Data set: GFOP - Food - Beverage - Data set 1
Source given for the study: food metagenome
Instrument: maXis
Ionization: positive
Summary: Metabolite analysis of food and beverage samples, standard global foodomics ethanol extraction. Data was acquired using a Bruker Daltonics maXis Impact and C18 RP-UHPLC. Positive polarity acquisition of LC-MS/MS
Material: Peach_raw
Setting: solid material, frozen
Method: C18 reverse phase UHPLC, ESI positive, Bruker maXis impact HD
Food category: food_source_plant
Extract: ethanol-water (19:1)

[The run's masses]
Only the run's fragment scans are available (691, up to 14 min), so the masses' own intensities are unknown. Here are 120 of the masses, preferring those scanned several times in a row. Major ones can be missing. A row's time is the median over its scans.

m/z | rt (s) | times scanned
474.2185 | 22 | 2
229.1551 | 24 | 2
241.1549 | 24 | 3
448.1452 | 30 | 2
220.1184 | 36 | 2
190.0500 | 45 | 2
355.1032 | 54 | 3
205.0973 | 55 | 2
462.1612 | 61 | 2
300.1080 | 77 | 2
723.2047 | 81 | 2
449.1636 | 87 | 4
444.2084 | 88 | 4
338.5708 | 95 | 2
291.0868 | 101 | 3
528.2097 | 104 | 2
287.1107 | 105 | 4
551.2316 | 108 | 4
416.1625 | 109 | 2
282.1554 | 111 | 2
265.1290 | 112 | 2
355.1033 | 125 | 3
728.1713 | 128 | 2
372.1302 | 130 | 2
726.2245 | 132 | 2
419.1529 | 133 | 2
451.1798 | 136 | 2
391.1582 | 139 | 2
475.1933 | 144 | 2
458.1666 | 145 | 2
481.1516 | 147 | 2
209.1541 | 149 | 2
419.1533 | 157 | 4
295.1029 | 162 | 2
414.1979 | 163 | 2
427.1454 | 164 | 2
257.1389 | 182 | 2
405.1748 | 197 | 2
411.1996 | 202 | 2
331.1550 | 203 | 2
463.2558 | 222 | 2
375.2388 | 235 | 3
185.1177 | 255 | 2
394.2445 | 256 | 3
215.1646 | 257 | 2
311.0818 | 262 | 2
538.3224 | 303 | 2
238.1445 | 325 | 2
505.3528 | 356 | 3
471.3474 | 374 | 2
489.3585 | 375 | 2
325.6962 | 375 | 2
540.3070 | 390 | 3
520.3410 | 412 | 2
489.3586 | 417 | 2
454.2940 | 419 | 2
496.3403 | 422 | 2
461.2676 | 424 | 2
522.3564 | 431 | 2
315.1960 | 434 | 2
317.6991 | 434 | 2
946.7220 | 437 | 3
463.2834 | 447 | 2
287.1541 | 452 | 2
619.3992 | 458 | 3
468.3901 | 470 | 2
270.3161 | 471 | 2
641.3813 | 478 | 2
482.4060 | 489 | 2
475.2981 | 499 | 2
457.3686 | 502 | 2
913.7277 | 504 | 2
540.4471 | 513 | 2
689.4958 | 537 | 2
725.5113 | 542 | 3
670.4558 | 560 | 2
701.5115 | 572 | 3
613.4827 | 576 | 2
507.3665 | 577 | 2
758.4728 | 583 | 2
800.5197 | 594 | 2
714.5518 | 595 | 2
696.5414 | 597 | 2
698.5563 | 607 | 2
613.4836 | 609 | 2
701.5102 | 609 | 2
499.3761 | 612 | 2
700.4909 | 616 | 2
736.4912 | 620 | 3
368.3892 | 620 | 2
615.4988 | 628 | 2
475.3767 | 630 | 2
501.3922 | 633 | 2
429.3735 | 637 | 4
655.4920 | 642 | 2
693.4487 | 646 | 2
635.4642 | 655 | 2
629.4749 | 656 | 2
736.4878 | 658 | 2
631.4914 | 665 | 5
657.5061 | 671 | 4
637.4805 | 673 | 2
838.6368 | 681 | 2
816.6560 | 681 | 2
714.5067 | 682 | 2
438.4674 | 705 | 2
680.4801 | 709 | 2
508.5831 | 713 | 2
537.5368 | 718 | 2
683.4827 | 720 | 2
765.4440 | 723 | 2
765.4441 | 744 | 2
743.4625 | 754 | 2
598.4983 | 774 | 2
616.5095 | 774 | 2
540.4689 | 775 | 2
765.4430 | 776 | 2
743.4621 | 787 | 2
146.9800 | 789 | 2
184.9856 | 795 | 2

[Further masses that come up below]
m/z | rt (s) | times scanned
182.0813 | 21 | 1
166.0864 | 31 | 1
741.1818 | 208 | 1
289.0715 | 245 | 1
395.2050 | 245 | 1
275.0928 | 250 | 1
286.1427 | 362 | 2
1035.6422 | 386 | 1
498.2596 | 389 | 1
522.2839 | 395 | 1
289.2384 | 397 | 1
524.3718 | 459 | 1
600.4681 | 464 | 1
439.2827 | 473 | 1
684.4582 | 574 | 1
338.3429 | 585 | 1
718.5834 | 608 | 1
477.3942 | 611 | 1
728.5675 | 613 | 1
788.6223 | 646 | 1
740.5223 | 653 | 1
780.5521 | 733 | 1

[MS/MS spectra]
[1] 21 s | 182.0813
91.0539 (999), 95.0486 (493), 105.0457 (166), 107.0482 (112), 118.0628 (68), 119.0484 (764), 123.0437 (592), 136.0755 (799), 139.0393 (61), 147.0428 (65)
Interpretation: Tyrosine, C9H11NO3, [M+H]+, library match (level 2). SMILES NC(Cc1ccc(O)cc1)C(=O)O.
Peaks:
- m/z 136.0755 C8H10NO+ tyrosine immonium
- m/z 123.0437 C7H7O2+ loss of C2H5NO
- m/z 119.0484 C8H7O+ loss of CH5NO2
- m/z 107.0482 C7H7O+ hydroxybenzyl
- m/z 95.0486 C6H7O+ (piece *c1ccc(O)cc1)
- m/z 91.0539 C7H7+ benzyl/tropylium

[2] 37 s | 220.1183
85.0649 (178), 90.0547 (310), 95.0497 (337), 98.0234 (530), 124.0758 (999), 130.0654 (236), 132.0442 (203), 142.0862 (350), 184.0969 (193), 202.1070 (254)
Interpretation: C9H17NO5, [M+H]+: pantothenic acid or an isomer (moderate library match). CC(C)(CO)C(O)C(=O)NCCC(=O)O.
Peaks:
- m/z 202.1070 C9H16NO4+ loss of H2O
- m/z 184.0969 C9H14NO3+ loss of 2 H2O
- m/z 142.0862 C7H12NO2+ loss of C2H6O3
- m/z 124.0758 C7H10NO+
- m/z 98.0234 C4H4NO2+
- m/z 95.0497 C6H7O+
- m/z 90.0547 C3H8NO2+
- m/z 85.0649 C5H9O+

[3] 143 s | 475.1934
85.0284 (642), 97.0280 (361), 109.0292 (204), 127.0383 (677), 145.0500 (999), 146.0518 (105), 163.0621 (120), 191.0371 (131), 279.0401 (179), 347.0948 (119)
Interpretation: Level 3: C20H27NO11 | [M+NH4]+ | amygdalin or isomer | N#CC(OC1OC(COC2OC(CO)C(O)C(O)C2O)C(O)C(O)C1O)c1ccccc1.
Peaks:
- m/z 163.0621 C9H9NO2+•
- m/z 145.0500 C6H9O4+
- m/z 127.0383 C6H7O3+
- m/z 109.0292 C6H5O2+
- m/z 97.0280 C5H5O2+
- m/z 85.0284 C4H5O2+

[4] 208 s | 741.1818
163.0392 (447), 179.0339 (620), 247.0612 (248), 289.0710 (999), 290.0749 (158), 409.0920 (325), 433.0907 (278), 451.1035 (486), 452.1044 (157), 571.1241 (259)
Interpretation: Likely cinchonain IIa, O=C1CC(c2ccc(O)c(O)c2)c2c(cc(O)c3c2OC(c2ccc(O)c(O)c2)C(O)C3c2c(O)cc(O)c3c2OC(c2ccc(O)c(O)c2)C(O)C3)O1 (C39H32O15, [M+H]+). Confidence 0.74. Likely class: Flavonoids.
Candidates for C39H32O15 [M+H]+, with the chance of each:
- cinchonain IIa, O=C1CC(c2ccc(O)c(O)c2)c2c(cc(O)c3c2OC(c2ccc(O)c(O)c2)C(O)C3c2c(O)cc(O)c3c2OC(c2ccc(O)c(O)c2)C(O)C3)O1, p=0.74
- none of these, p=0.26
Peaks:
- m/z 571.1241 C31H23O11+
- m/z 451.1035 C24H19O9+
- m/z 433.0907 C24H17O8+
- m/z 409.0920 C22H17O8+
- m/z 289.0710 C15H13O6+ (piece *c1c(O)cc(O)c2c1OC(c1ccc(O)c(O)c1)C(O)C2)
- m/z 247.0612 C13H11O5+
- m/z 179.0339 C9H7O4+
- m/z 163.0392 C9H7O3+

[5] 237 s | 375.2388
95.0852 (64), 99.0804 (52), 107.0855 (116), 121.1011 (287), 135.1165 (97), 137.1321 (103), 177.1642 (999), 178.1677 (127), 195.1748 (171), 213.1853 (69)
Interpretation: Tentatively Tsangane L 3-glucoside, CC1=C(CCC(C)O)C(C)(C)CC(OC2OC(CO)C(O)C(O)C2O)C1 or a related isomer (C19H34O7, [M+H]+). Confidence 0.65. Likely class: Prenol lipids.
Candidates for C19H34O7 [M+H]+, with the chance of each:
- Tsangane L 3-glucoside, CC1=C(CCC(C)O)C(C)(C)CC(OC2OC(CO)C(O)C(O)C2O)C1, p=0.34
- CC1=C(CCC(C)OC2OC(CO)C(O)C(O)C2O)C(C)(C)CC(O)C1, p=0.12
- none of these, p=0.54
Peaks:
- m/z 213.1853 C13H25O2+
- m/z 195.1748 C13H23O+
- m/z 177.1642 C13H21+
- m/z 137.1321 C10H17+
- m/z 135.1165 C10H15+
- m/z 121.1011 C9H13+
- m/z 107.0855 C8H11+
- m/z 99.0804 C6H11O+
- m/z 95.0852 C7H11+

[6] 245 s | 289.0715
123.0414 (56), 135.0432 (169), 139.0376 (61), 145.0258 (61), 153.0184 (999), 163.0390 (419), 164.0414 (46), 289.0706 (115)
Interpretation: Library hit: Eriodictyol; C15H12O6; [M+H]+; c1c(C2CC(=O)c3c(O)cc(O)cc3O2)ccc(O)c1O. Could also be O=C1c2cc(O)cc(O)c2OCC1c1ccc(O)c(O)c1.
Peaks:
- m/z 289.0706 C15H13O6+ precursor
- m/z 163.0390 C9H7O3+
- m/z 153.0184 C7H5O4+
- m/z 135.0432 C8H7O2+

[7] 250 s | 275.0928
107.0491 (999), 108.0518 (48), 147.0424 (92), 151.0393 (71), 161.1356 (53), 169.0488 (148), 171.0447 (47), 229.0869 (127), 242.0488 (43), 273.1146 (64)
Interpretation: [M+H]+ of C15H14O5: phloretin, O=C(CCc1ccc(O)cc1)c1c(O)cc(O)cc1O. Confidence 0.90. Likely class: Linear 1,3-diarylpropanoids.
Candidates for C15H14O5 [M+H]+, with the chance of each:
- phloretin, O=C(CCc1ccc(O)cc1)c1c(O)cc(O)cc1O, p=0.90
- none of these, p=0.10
Peaks:
- m/z 229.0869 C14H13O3+ loss of CH2O2
- m/z 171.0447 C11H7O2+
- m/z 169.0488 C8H9O4+ (piece *CC(=O)c1c(O)cc(O)cc1O)
- m/z 151.0393 C8H7O3+
- m/z 107.0491 C7H7O+ hydroxybenzyl

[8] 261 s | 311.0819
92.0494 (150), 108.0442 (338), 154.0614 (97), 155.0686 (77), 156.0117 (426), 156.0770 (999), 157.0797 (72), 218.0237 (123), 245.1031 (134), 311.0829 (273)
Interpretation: Likely Sulfadimethoxine, COc1cc(NS(=O)(=O)c2ccc(N)cc2)nc(OC)n1 (C12H14N4O4S, [M+H]+). Confidence 0.79.
Candidates for C12H14N4O4S [M+H]+, with the chance of each:
- Sulfadimethoxine, COc1cc(NS(=O)(=O)c2ccc(N)cc2)nc(OC)n1, p=0.79
- sulphamoprine, COc1cc(OC)nc(NS(=O)(=O)c2ccc(N)cc2)n1, p=0.09
- Sulfadoxine, COc1ncnc(NS(=O)(=O)c2ccc(N)cc2)c1OC, p=0.05
- none of these, p=0.07
Peaks:
- m/z 311.0829 C12H15N4O4S+ precursor
- m/z 245.1031 C12H13N4O2+ loss of H2O2S
- m/z 218.0237 C6H8N3O4S+ (piece *S(=O)(=O)Nc1cc(OC)nc(OC)n1)
- m/z 156.0770 C6H10N3O2+ (piece *Nc1cc(OC)nc(OC)n1)
- m/z 156.0117 C6H6NO2S+ (piece *S(=O)(=O)c1ccc(N)cc1)
- m/z 154.0614 C6H8N3O2+ (piece *Nc1cc(OC)nc(OC)n1)
- m/z 108.0442 C6H6NO+
- m/z 92.0494 C6H6N+ (piece *c1ccc(N)cc1)

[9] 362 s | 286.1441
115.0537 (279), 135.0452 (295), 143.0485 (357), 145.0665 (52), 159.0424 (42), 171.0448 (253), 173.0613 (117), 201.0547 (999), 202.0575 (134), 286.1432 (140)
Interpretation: Piperine, C17H19NO3, [M+H]+, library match (level 2). SMILES O1COc2cc(C=CC=CC(=O)N3CCCCC3)ccc21.
Peaks:
- m/z 286.1432 C17H20NO3+ precursor
- m/z 201.0547 C12H9O3+ (piece *C(=O)C=CC=Cc1ccc2c(c1)OCO2)
- m/z 171.0448 C11H7O2+
- m/z 143.0485 C10H7O+
- m/z 115.0537 C9H7+

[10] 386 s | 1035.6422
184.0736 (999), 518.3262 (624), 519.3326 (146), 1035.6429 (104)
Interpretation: Probably LPC 18:3, C26H48NO7P, as [2M+H]+. This ion alone may not settle the call. Confidence 0.83.
Peaks:
- m/z 1035.6429 C52H97N2O14P2+ precursor
- m/z 184.0736 C5H15NO4P+

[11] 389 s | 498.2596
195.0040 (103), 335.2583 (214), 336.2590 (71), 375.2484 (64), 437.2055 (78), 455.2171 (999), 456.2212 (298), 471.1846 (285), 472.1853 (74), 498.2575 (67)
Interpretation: Tentatively the lipid LPE 18:3 (C23H42NO7P, [M+Na]+). Confidence 0.62.
Peaks:
- m/z 498.2575 C23H42NNaO7P+ precursor
- m/z 455.2171 C21H37NaO7P+ loss of C2H5N
- m/z 437.2055 C21H35NaO6P+ loss of C2H7NO
- m/z 335.2583 C21H35O3+

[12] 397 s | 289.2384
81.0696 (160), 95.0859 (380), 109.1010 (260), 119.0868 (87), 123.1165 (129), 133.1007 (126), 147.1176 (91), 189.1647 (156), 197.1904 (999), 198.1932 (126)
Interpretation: Tentatively the lipid MG 13:0 (C16H32O4, [M+H]+). Confidence 0.52.
Peaks:
- m/z 197.1904 C13H25O+ loss of C3H8O3
- m/z 147.1176 C11H15+
- m/z 133.1007 C10H13+
- m/z 123.1165 C9H15+
- m/z 109.1010 C8H13+
- m/z 95.0859 C7H11+
- m/z 81.0696 C6H9+

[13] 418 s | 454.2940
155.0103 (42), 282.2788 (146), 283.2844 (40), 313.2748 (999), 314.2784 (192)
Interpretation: Fragments are those of a lysophosphatidylethanolamine. Mass fits LPE 16:0, C21H44NO7P, as [M+H]+.
Peaks:
- m/z 313.2748 C19H37O3+
- m/z 282.2788 C18H36NO+
- m/z 155.0103 C3H8O5P+

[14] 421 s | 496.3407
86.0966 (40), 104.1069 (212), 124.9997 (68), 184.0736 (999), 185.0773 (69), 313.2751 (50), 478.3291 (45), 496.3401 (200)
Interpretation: LPC 16:0, C24H50NO7P, [M+H]+; lysophosphatidylcholine by its class-specific fragments. Branching and the place of the chain on the backbone are not determined.
Peaks:
- m/z 496.3401 C24H51NO7P+ precursor
- m/z 478.3291 C24H49NO6P+ loss of H2O
- m/z 313.2751 C19H37O3+
- m/z 184.0736 C5H15NO4P+
- m/z 124.9997 C2H6O4P+
- m/z 104.1069 C5H14NO+
- m/z 86.0966 C5H12N+

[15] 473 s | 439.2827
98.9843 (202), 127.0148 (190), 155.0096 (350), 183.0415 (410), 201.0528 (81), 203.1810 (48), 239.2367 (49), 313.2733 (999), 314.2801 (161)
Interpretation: Tentatively CCCCCCCCCCCCCCCC(=O)OCC(O)COP(=O)(O)OCC or a related isomer (C21H43O7P, [M+H]+). Confidence 0.69.
Peaks:
- m/z 313.2733 C19H37O3+
- m/z 239.2367 C16H31O+
- m/z 201.0528 C5H14O6P+
- m/z 183.0415 C5H12O5P+
- m/z 155.0096 C3H8O5P+
- m/z 127.0148 C2H8O4P+
- m/z 98.9843 H4O4P+

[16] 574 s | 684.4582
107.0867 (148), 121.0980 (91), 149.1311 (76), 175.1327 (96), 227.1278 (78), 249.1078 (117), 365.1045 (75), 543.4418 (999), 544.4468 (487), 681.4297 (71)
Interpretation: Lipid: PE 32:4 (C37H66NO8P, [M+H]+).
Peaks:
- m/z 543.4418 C35H59O4+
- m/z 227.1278 C12H19O4+
- m/z 175.1327 C9H19O3+

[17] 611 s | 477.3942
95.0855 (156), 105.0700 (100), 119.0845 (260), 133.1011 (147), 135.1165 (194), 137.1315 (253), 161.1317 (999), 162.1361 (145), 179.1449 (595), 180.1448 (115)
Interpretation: Tentatively Panaxatriol, CC1(C)CCCC(C)(C2CCC3(C)C2C(O)CC2C4(C)CCC(O)C(C)(C)C4C(O)CC23C)O1 or a related isomer (C30H52O4, [M+H]+). Confidence 0.56.
Candidates for C30H52O4 [M+H]+, with the chance of each:
- Panaxatriol, CC1(C)CCCC(C)(C2CCC3(C)C2C(O)CC2C4(C)CCC(O)C(C)(C)C4C(O)CC23C)O1, p=0.34
- none of these, p=0.66
Peaks:
- m/z 161.1317 C12H17+
- m/z 137.1315 C10H17+
- m/z 135.1165 C10H15+
- m/z 133.1011 C10H13+
- m/z 119.0845 C9H11+
- m/z 105.0700 C8H9+
- m/z 95.0855 C7H11+

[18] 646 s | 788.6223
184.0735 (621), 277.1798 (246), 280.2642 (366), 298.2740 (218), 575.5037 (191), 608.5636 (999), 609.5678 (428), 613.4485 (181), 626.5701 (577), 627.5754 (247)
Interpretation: Lipid: PC 36:1 (C44H86NO8P, [M+H]+).
Peaks:
- m/z 626.5701 C38H76NO5+
- m/z 613.4485 C34H64NO6P+•
- m/z 608.5636 C38H74NO4+
- m/z 575.5037 C37H67O4+
- m/z 298.2740 C18H36NO2+
- m/z 280.2642 C18H34NO+
- m/z 277.1798 C17H25O3+
- m/z 184.0735 C5H15NO4P+

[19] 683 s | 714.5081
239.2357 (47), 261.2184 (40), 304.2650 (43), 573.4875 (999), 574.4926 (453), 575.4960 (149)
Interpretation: Lipid: PE 34:3 (C39H72NO8P, [M+H]+). Only the total of carbons and double bonds is known.
Peaks:
- m/z 573.4875 C37H65O4+
- m/z 239.2357 C16H31O+

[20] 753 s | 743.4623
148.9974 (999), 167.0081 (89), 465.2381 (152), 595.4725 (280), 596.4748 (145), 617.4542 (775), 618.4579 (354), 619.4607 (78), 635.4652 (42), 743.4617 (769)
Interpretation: Tentatively CCC=CCC=CCC=CCCCCCCCC(=O)OCC(COP(=O)(O)OCC)OC(=O)CCCCCCCC=CCC=CCC=CCC or a related isomer (C41H69O8P, [M+Na]+). Confidence 0.52. Likely class: Glycerophospholipids.
Peaks:
- m/z 743.4617 C41H69NaO8P+ precursor
- m/z 596.4748 C37H65NaO4+•
- m/z 595.4725 C39H63O4+
- m/z 167.0081 C2H9NaO5P+
- m/z 148.9974 C2H7NaO4P+

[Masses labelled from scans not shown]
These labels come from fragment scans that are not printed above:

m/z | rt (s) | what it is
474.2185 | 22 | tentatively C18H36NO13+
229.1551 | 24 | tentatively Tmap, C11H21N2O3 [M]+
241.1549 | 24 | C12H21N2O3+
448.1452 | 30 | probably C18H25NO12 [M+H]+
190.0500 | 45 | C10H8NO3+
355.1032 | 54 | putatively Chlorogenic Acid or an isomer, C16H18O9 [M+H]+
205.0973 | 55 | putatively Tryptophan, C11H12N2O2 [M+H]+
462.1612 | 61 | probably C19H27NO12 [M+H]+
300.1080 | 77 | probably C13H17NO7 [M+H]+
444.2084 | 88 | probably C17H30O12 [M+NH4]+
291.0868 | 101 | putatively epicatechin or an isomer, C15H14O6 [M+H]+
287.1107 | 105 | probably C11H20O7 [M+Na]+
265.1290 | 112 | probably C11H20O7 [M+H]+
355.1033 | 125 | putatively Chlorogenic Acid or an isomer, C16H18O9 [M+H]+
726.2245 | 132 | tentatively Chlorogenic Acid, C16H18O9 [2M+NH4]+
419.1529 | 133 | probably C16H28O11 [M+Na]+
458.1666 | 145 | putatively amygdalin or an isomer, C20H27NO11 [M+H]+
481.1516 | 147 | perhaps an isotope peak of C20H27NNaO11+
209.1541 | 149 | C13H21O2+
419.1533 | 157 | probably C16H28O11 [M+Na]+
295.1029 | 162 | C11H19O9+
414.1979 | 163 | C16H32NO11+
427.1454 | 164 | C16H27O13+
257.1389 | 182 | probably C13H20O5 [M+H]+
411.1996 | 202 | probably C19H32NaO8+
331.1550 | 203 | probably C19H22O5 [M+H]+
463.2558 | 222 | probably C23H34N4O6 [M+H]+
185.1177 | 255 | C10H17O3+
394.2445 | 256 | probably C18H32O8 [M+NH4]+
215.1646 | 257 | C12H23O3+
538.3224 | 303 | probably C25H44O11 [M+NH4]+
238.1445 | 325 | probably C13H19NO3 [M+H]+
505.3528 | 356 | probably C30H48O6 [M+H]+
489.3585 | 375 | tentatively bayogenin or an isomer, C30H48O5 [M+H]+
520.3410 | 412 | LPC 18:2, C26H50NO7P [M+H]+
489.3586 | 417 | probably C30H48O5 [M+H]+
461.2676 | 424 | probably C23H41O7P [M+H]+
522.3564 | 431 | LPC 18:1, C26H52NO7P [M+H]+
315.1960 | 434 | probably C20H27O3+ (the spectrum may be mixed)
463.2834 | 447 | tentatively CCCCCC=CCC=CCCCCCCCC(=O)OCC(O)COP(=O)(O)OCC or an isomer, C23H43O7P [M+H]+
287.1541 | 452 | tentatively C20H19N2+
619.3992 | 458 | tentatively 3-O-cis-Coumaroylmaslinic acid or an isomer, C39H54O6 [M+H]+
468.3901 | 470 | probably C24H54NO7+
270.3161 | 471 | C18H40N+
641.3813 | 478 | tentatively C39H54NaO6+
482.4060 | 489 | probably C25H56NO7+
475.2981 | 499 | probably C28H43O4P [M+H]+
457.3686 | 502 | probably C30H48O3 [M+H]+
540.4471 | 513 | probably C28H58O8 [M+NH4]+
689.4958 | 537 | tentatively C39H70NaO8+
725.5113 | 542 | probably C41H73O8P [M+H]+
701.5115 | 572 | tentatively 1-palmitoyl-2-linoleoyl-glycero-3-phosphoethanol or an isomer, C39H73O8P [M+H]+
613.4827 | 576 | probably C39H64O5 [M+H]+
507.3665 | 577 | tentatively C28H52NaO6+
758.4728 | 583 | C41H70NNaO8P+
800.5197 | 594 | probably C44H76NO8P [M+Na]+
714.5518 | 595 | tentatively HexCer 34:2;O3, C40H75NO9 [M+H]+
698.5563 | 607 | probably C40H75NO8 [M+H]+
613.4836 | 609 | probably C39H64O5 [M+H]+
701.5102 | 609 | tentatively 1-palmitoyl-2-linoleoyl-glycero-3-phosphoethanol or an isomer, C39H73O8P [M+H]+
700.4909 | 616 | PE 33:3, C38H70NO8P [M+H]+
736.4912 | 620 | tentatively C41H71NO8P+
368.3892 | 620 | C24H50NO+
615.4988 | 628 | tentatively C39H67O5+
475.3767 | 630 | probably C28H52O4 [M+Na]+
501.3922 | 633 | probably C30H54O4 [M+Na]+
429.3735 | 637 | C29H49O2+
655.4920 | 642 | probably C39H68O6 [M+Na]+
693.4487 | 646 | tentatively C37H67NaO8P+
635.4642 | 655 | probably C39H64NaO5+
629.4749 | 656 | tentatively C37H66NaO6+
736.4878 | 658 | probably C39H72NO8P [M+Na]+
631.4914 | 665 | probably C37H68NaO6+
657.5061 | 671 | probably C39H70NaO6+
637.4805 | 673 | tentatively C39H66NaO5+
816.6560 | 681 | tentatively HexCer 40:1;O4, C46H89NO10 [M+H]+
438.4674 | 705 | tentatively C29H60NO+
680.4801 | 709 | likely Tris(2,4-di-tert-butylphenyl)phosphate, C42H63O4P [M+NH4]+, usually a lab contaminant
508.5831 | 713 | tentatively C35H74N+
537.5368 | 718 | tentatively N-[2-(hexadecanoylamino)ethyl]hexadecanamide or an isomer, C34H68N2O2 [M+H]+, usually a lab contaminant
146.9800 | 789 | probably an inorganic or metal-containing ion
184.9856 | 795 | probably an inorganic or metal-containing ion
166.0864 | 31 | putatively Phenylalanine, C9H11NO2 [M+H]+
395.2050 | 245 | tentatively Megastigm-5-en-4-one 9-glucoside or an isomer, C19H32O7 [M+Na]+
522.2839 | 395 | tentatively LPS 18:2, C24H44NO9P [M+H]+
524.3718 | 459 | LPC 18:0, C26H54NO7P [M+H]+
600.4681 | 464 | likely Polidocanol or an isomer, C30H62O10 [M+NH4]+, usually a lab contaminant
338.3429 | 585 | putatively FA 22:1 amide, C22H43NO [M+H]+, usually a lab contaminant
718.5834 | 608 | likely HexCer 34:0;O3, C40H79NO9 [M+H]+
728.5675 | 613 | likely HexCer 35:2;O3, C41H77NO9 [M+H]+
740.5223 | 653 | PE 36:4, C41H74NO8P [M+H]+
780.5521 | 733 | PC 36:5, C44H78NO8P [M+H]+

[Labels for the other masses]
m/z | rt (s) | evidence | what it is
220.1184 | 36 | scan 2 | tentatively pantothenic acid or an isomer, C9H17NO5 [M+H]+
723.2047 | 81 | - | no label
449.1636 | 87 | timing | probably [M+Na]+ of the molecule that gives 444.2084 (C17H30O12)
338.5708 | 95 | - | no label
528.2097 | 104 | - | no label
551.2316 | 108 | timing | probably [2M+Na]+ of the molecule that gives 265.1290 (C11H20O7)
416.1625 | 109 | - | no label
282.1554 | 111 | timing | probably [M+NH4]+ of the molecule that gives 265.1290 (C11H20O7)
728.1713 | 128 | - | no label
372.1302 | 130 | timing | probably [M+NH4]+ of the molecule that gives 355.1033 (putatively Chlorogenic Acid or an isomer)
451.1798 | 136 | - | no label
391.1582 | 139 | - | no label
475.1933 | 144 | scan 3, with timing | probably [M+NH4]+ of the molecule that gives 458.1666 (putatively amygdalin or an isomer)
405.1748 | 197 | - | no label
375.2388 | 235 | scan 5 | tentatively Tsangane L 3-glucoside or an isomer, C19H34O7 [M+H]+
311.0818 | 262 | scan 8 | likely Sulfadimethoxine, C12H14N4O4S [M+H]+, often an added standard
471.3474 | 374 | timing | probably [M+H-H2O]+ of the molecule that gives 489.3585 (tentatively bayogenin or an isomer)
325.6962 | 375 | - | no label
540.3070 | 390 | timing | probably [M+Na]+ of the molecule that gives 1035.6422 (likely LPC 18:3)
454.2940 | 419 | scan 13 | LPE 16:0, C21H44NO7P [M+H]+
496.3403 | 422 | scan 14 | LPC 16:0, C24H50NO7P [M+H]+
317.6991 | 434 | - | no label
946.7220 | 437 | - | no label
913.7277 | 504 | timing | probably [2M+H]+ of the molecule that gives 457.3686 (C30H48O3)
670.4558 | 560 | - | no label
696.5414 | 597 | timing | probably [M+H-H2O]+ of the molecule that gives 714.5518 (tentatively HexCer 34:2;O3)
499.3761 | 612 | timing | probably [M+Na]+ of the molecule that gives 477.3942 (tentatively Panaxatriol or an isomer)
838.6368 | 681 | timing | probably [M+Na]+ of the molecule that gives 816.6560 (tentatively HexCer 40:1;O4)
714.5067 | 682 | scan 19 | PE 34:3, C39H72NO8P [M+H]+
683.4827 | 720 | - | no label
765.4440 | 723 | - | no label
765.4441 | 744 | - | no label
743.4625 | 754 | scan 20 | tentatively CCC=CCC=CCC=CCCCCCCCC(=O)OCC(COP(=O)(O)OCC)OC(=O)CCCCCCCC=CCC=CCC=CCC or an isomer, C41H69O8P [M+Na]+
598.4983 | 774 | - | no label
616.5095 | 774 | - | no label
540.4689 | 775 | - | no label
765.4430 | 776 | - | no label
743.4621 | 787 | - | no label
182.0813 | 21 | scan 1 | putatively Tyrosine, C9H11NO3 [M+H]+
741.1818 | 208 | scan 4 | likely cinchonain IIa, C39H32O15 [M+H]+
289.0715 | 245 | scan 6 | putatively Eriodictyol or an isomer, C15H12O6 [M+H]+
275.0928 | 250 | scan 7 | phloretin, C15H14O5 [M+H]+
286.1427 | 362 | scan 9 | putatively Piperine, C17H19NO3 [M+H]+
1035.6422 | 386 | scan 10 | likely LPC 18:3, C26H48NO7P [2M+H]+
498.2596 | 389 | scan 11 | tentatively LPE 18:3, C23H42NO7P [M+Na]+
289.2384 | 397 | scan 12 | tentatively MG 13:0, C16H32O4 [M+H]+, often an added standard
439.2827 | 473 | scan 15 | tentatively CCCCCCCCCCCCCCCC(=O)OCC(O)COP(=O)(O)OCC or an isomer, C21H43O7P [M+H]+
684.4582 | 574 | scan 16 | PE 32:4, C37H66NO8P [M+H]+
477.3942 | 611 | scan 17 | tentatively Panaxatriol or an isomer, C30H52O4 [M+H]+
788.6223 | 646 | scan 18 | PC 36:1, C44H86NO8P [M+H]+

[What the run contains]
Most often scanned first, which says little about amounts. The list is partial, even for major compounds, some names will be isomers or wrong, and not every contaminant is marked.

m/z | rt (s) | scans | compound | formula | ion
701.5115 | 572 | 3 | tentatively 1-palmitoyl-2-linoleoyl-glycero-3-phosphoethanol or an isomer | C39H73O8P | [M+H]+
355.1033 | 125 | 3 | putatively Chlorogenic Acid or an isomer | C16H18O9 | [M+H]+
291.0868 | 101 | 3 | putatively epicatechin or an isomer | C15H14O6 | [M+H]+
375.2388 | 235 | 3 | tentatively Tsangane L 3-glucoside or an isomer | C19H34O7 | [M+H]+
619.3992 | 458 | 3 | tentatively 3-O-cis-Coumaroylmaslinic acid or an isomer | C39H54O6 | [M+H]+
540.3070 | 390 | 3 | likely LPC 18:3 | C26H48NO7P | probably [M+Na]+
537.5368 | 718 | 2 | tentatively N-[2-(hexadecanoylamino)ethyl]hexadecanamide or an isomer, usually a lab contaminant | C34H68N2O2 | [M+H]+
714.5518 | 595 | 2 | tentatively HexCer 34:2;O3 | C40H75NO9 | [M+H]+
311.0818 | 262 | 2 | likely Sulfadimethoxine, often an added standard | C12H14N4O4S | [M+H]+
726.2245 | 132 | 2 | tentatively Chlorogenic Acid | C16H18O9 | [2M+NH4]+
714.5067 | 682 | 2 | PE 34:3 | C39H72NO8P | [M+H]+
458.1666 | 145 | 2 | putatively amygdalin or an isomer | C20H27NO11 | [M+H]+
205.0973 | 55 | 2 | putatively Tryptophan | C11H12N2O2 | [M+H]+
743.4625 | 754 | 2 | tentatively CCC=CCC=CCC=CCCCCCCCC(=O)OCC(COP(=O)(O)OCC)OC(=O)CCCCCCCC=CCC=CCC=CCC or an isomer | C41H69O8P | [M+Na]+
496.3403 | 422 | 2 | LPC 16:0 | C24H50NO7P | [M+H]+
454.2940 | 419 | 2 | LPE 16:0 | C21H44NO7P | [M+H]+
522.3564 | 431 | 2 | LPC 18:1 | C26H52NO7P | [M+H]+
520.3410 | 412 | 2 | LPC 18:2 | C26H50NO7P | [M+H]+
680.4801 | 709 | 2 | likely Tris(2,4-di-tert-butylphenyl)phosphate, usually a lab contaminant | C42H63O4P | [M+NH4]+
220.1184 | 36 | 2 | tentatively pantothenic acid or an isomer | C9H17NO5 | [M+H]+
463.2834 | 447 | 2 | tentatively CCCCCC=CCC=CCCCCCCCC(=O)OCC(O)COP(=O)(O)OCC or an isomer | C23H43O7P | [M+H]+
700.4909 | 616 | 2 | PE 33:3 | C38H70NO8P | [M+H]+
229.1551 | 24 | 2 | tentatively Tmap | C11H21N2O3 | [M]+
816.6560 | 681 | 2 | tentatively HexCer 40:1;O4 | C46H89NO10 | [M+H]+
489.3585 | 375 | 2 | tentatively bayogenin or an isomer | C30H48O5 | [M+H]+
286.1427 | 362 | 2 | putatively Piperine | C17H19NO3 | [M+H]+
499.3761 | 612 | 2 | tentatively Panaxatriol or an isomer | C30H52O4 | probably [M+Na]+
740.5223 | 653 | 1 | PE 36:4 | C41H74NO8P | [M+H]+
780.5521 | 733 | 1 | PC 36:5 | C44H78NO8P | [M+H]+
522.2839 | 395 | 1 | tentatively LPS 18:2 | C24H44NO9P | [M+H]+
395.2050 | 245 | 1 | tentatively Megastigm-5-en-4-one 9-glucoside or an isomer | C19H32O7 | [M+Na]+
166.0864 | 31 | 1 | putatively Phenylalanine | C9H11NO2 | [M+H]+
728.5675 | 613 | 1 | likely HexCer 35:2;O3 | C41H77NO9 | [M+H]+
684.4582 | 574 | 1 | PE 32:4 | C37H66NO8P | [M+H]+
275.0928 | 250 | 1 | phloretin | C15H14O5 | [M+H]+
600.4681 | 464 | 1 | likely Polidocanol or an isomer, usually a lab contaminant | C30H62O10 | [M+NH4]+
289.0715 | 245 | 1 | putatively Eriodictyol or an isomer | C15H12O6 | [M+H]+
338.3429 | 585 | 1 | putatively FA 22:1 amide, usually a lab contaminant | C22H43NO | [M+H]+
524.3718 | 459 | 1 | LPC 18:0 | C26H54NO7P | [M+H]+
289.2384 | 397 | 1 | tentatively MG 13:0, often an added standard | C16H32O4 | [M+H]+
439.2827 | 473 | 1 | tentatively CCCCCCCCCCCCCCCC(=O)OCC(O)COP(=O)(O)OCC or an isomer | C21H43O7P | [M+H]+
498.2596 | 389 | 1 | tentatively LPE 18:3 | C23H42NO7P | [M+Na]+
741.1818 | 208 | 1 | likely cinchonain IIa | C39H32O15 | [M+H]+
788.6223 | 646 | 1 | PC 36:1 | C44H86NO8P | [M+H]+
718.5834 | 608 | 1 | likely HexCer 34:0;O3 | C40H79NO9 | [M+H]+
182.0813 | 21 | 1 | putatively Tyrosine | C9H11NO3 | [M+H]+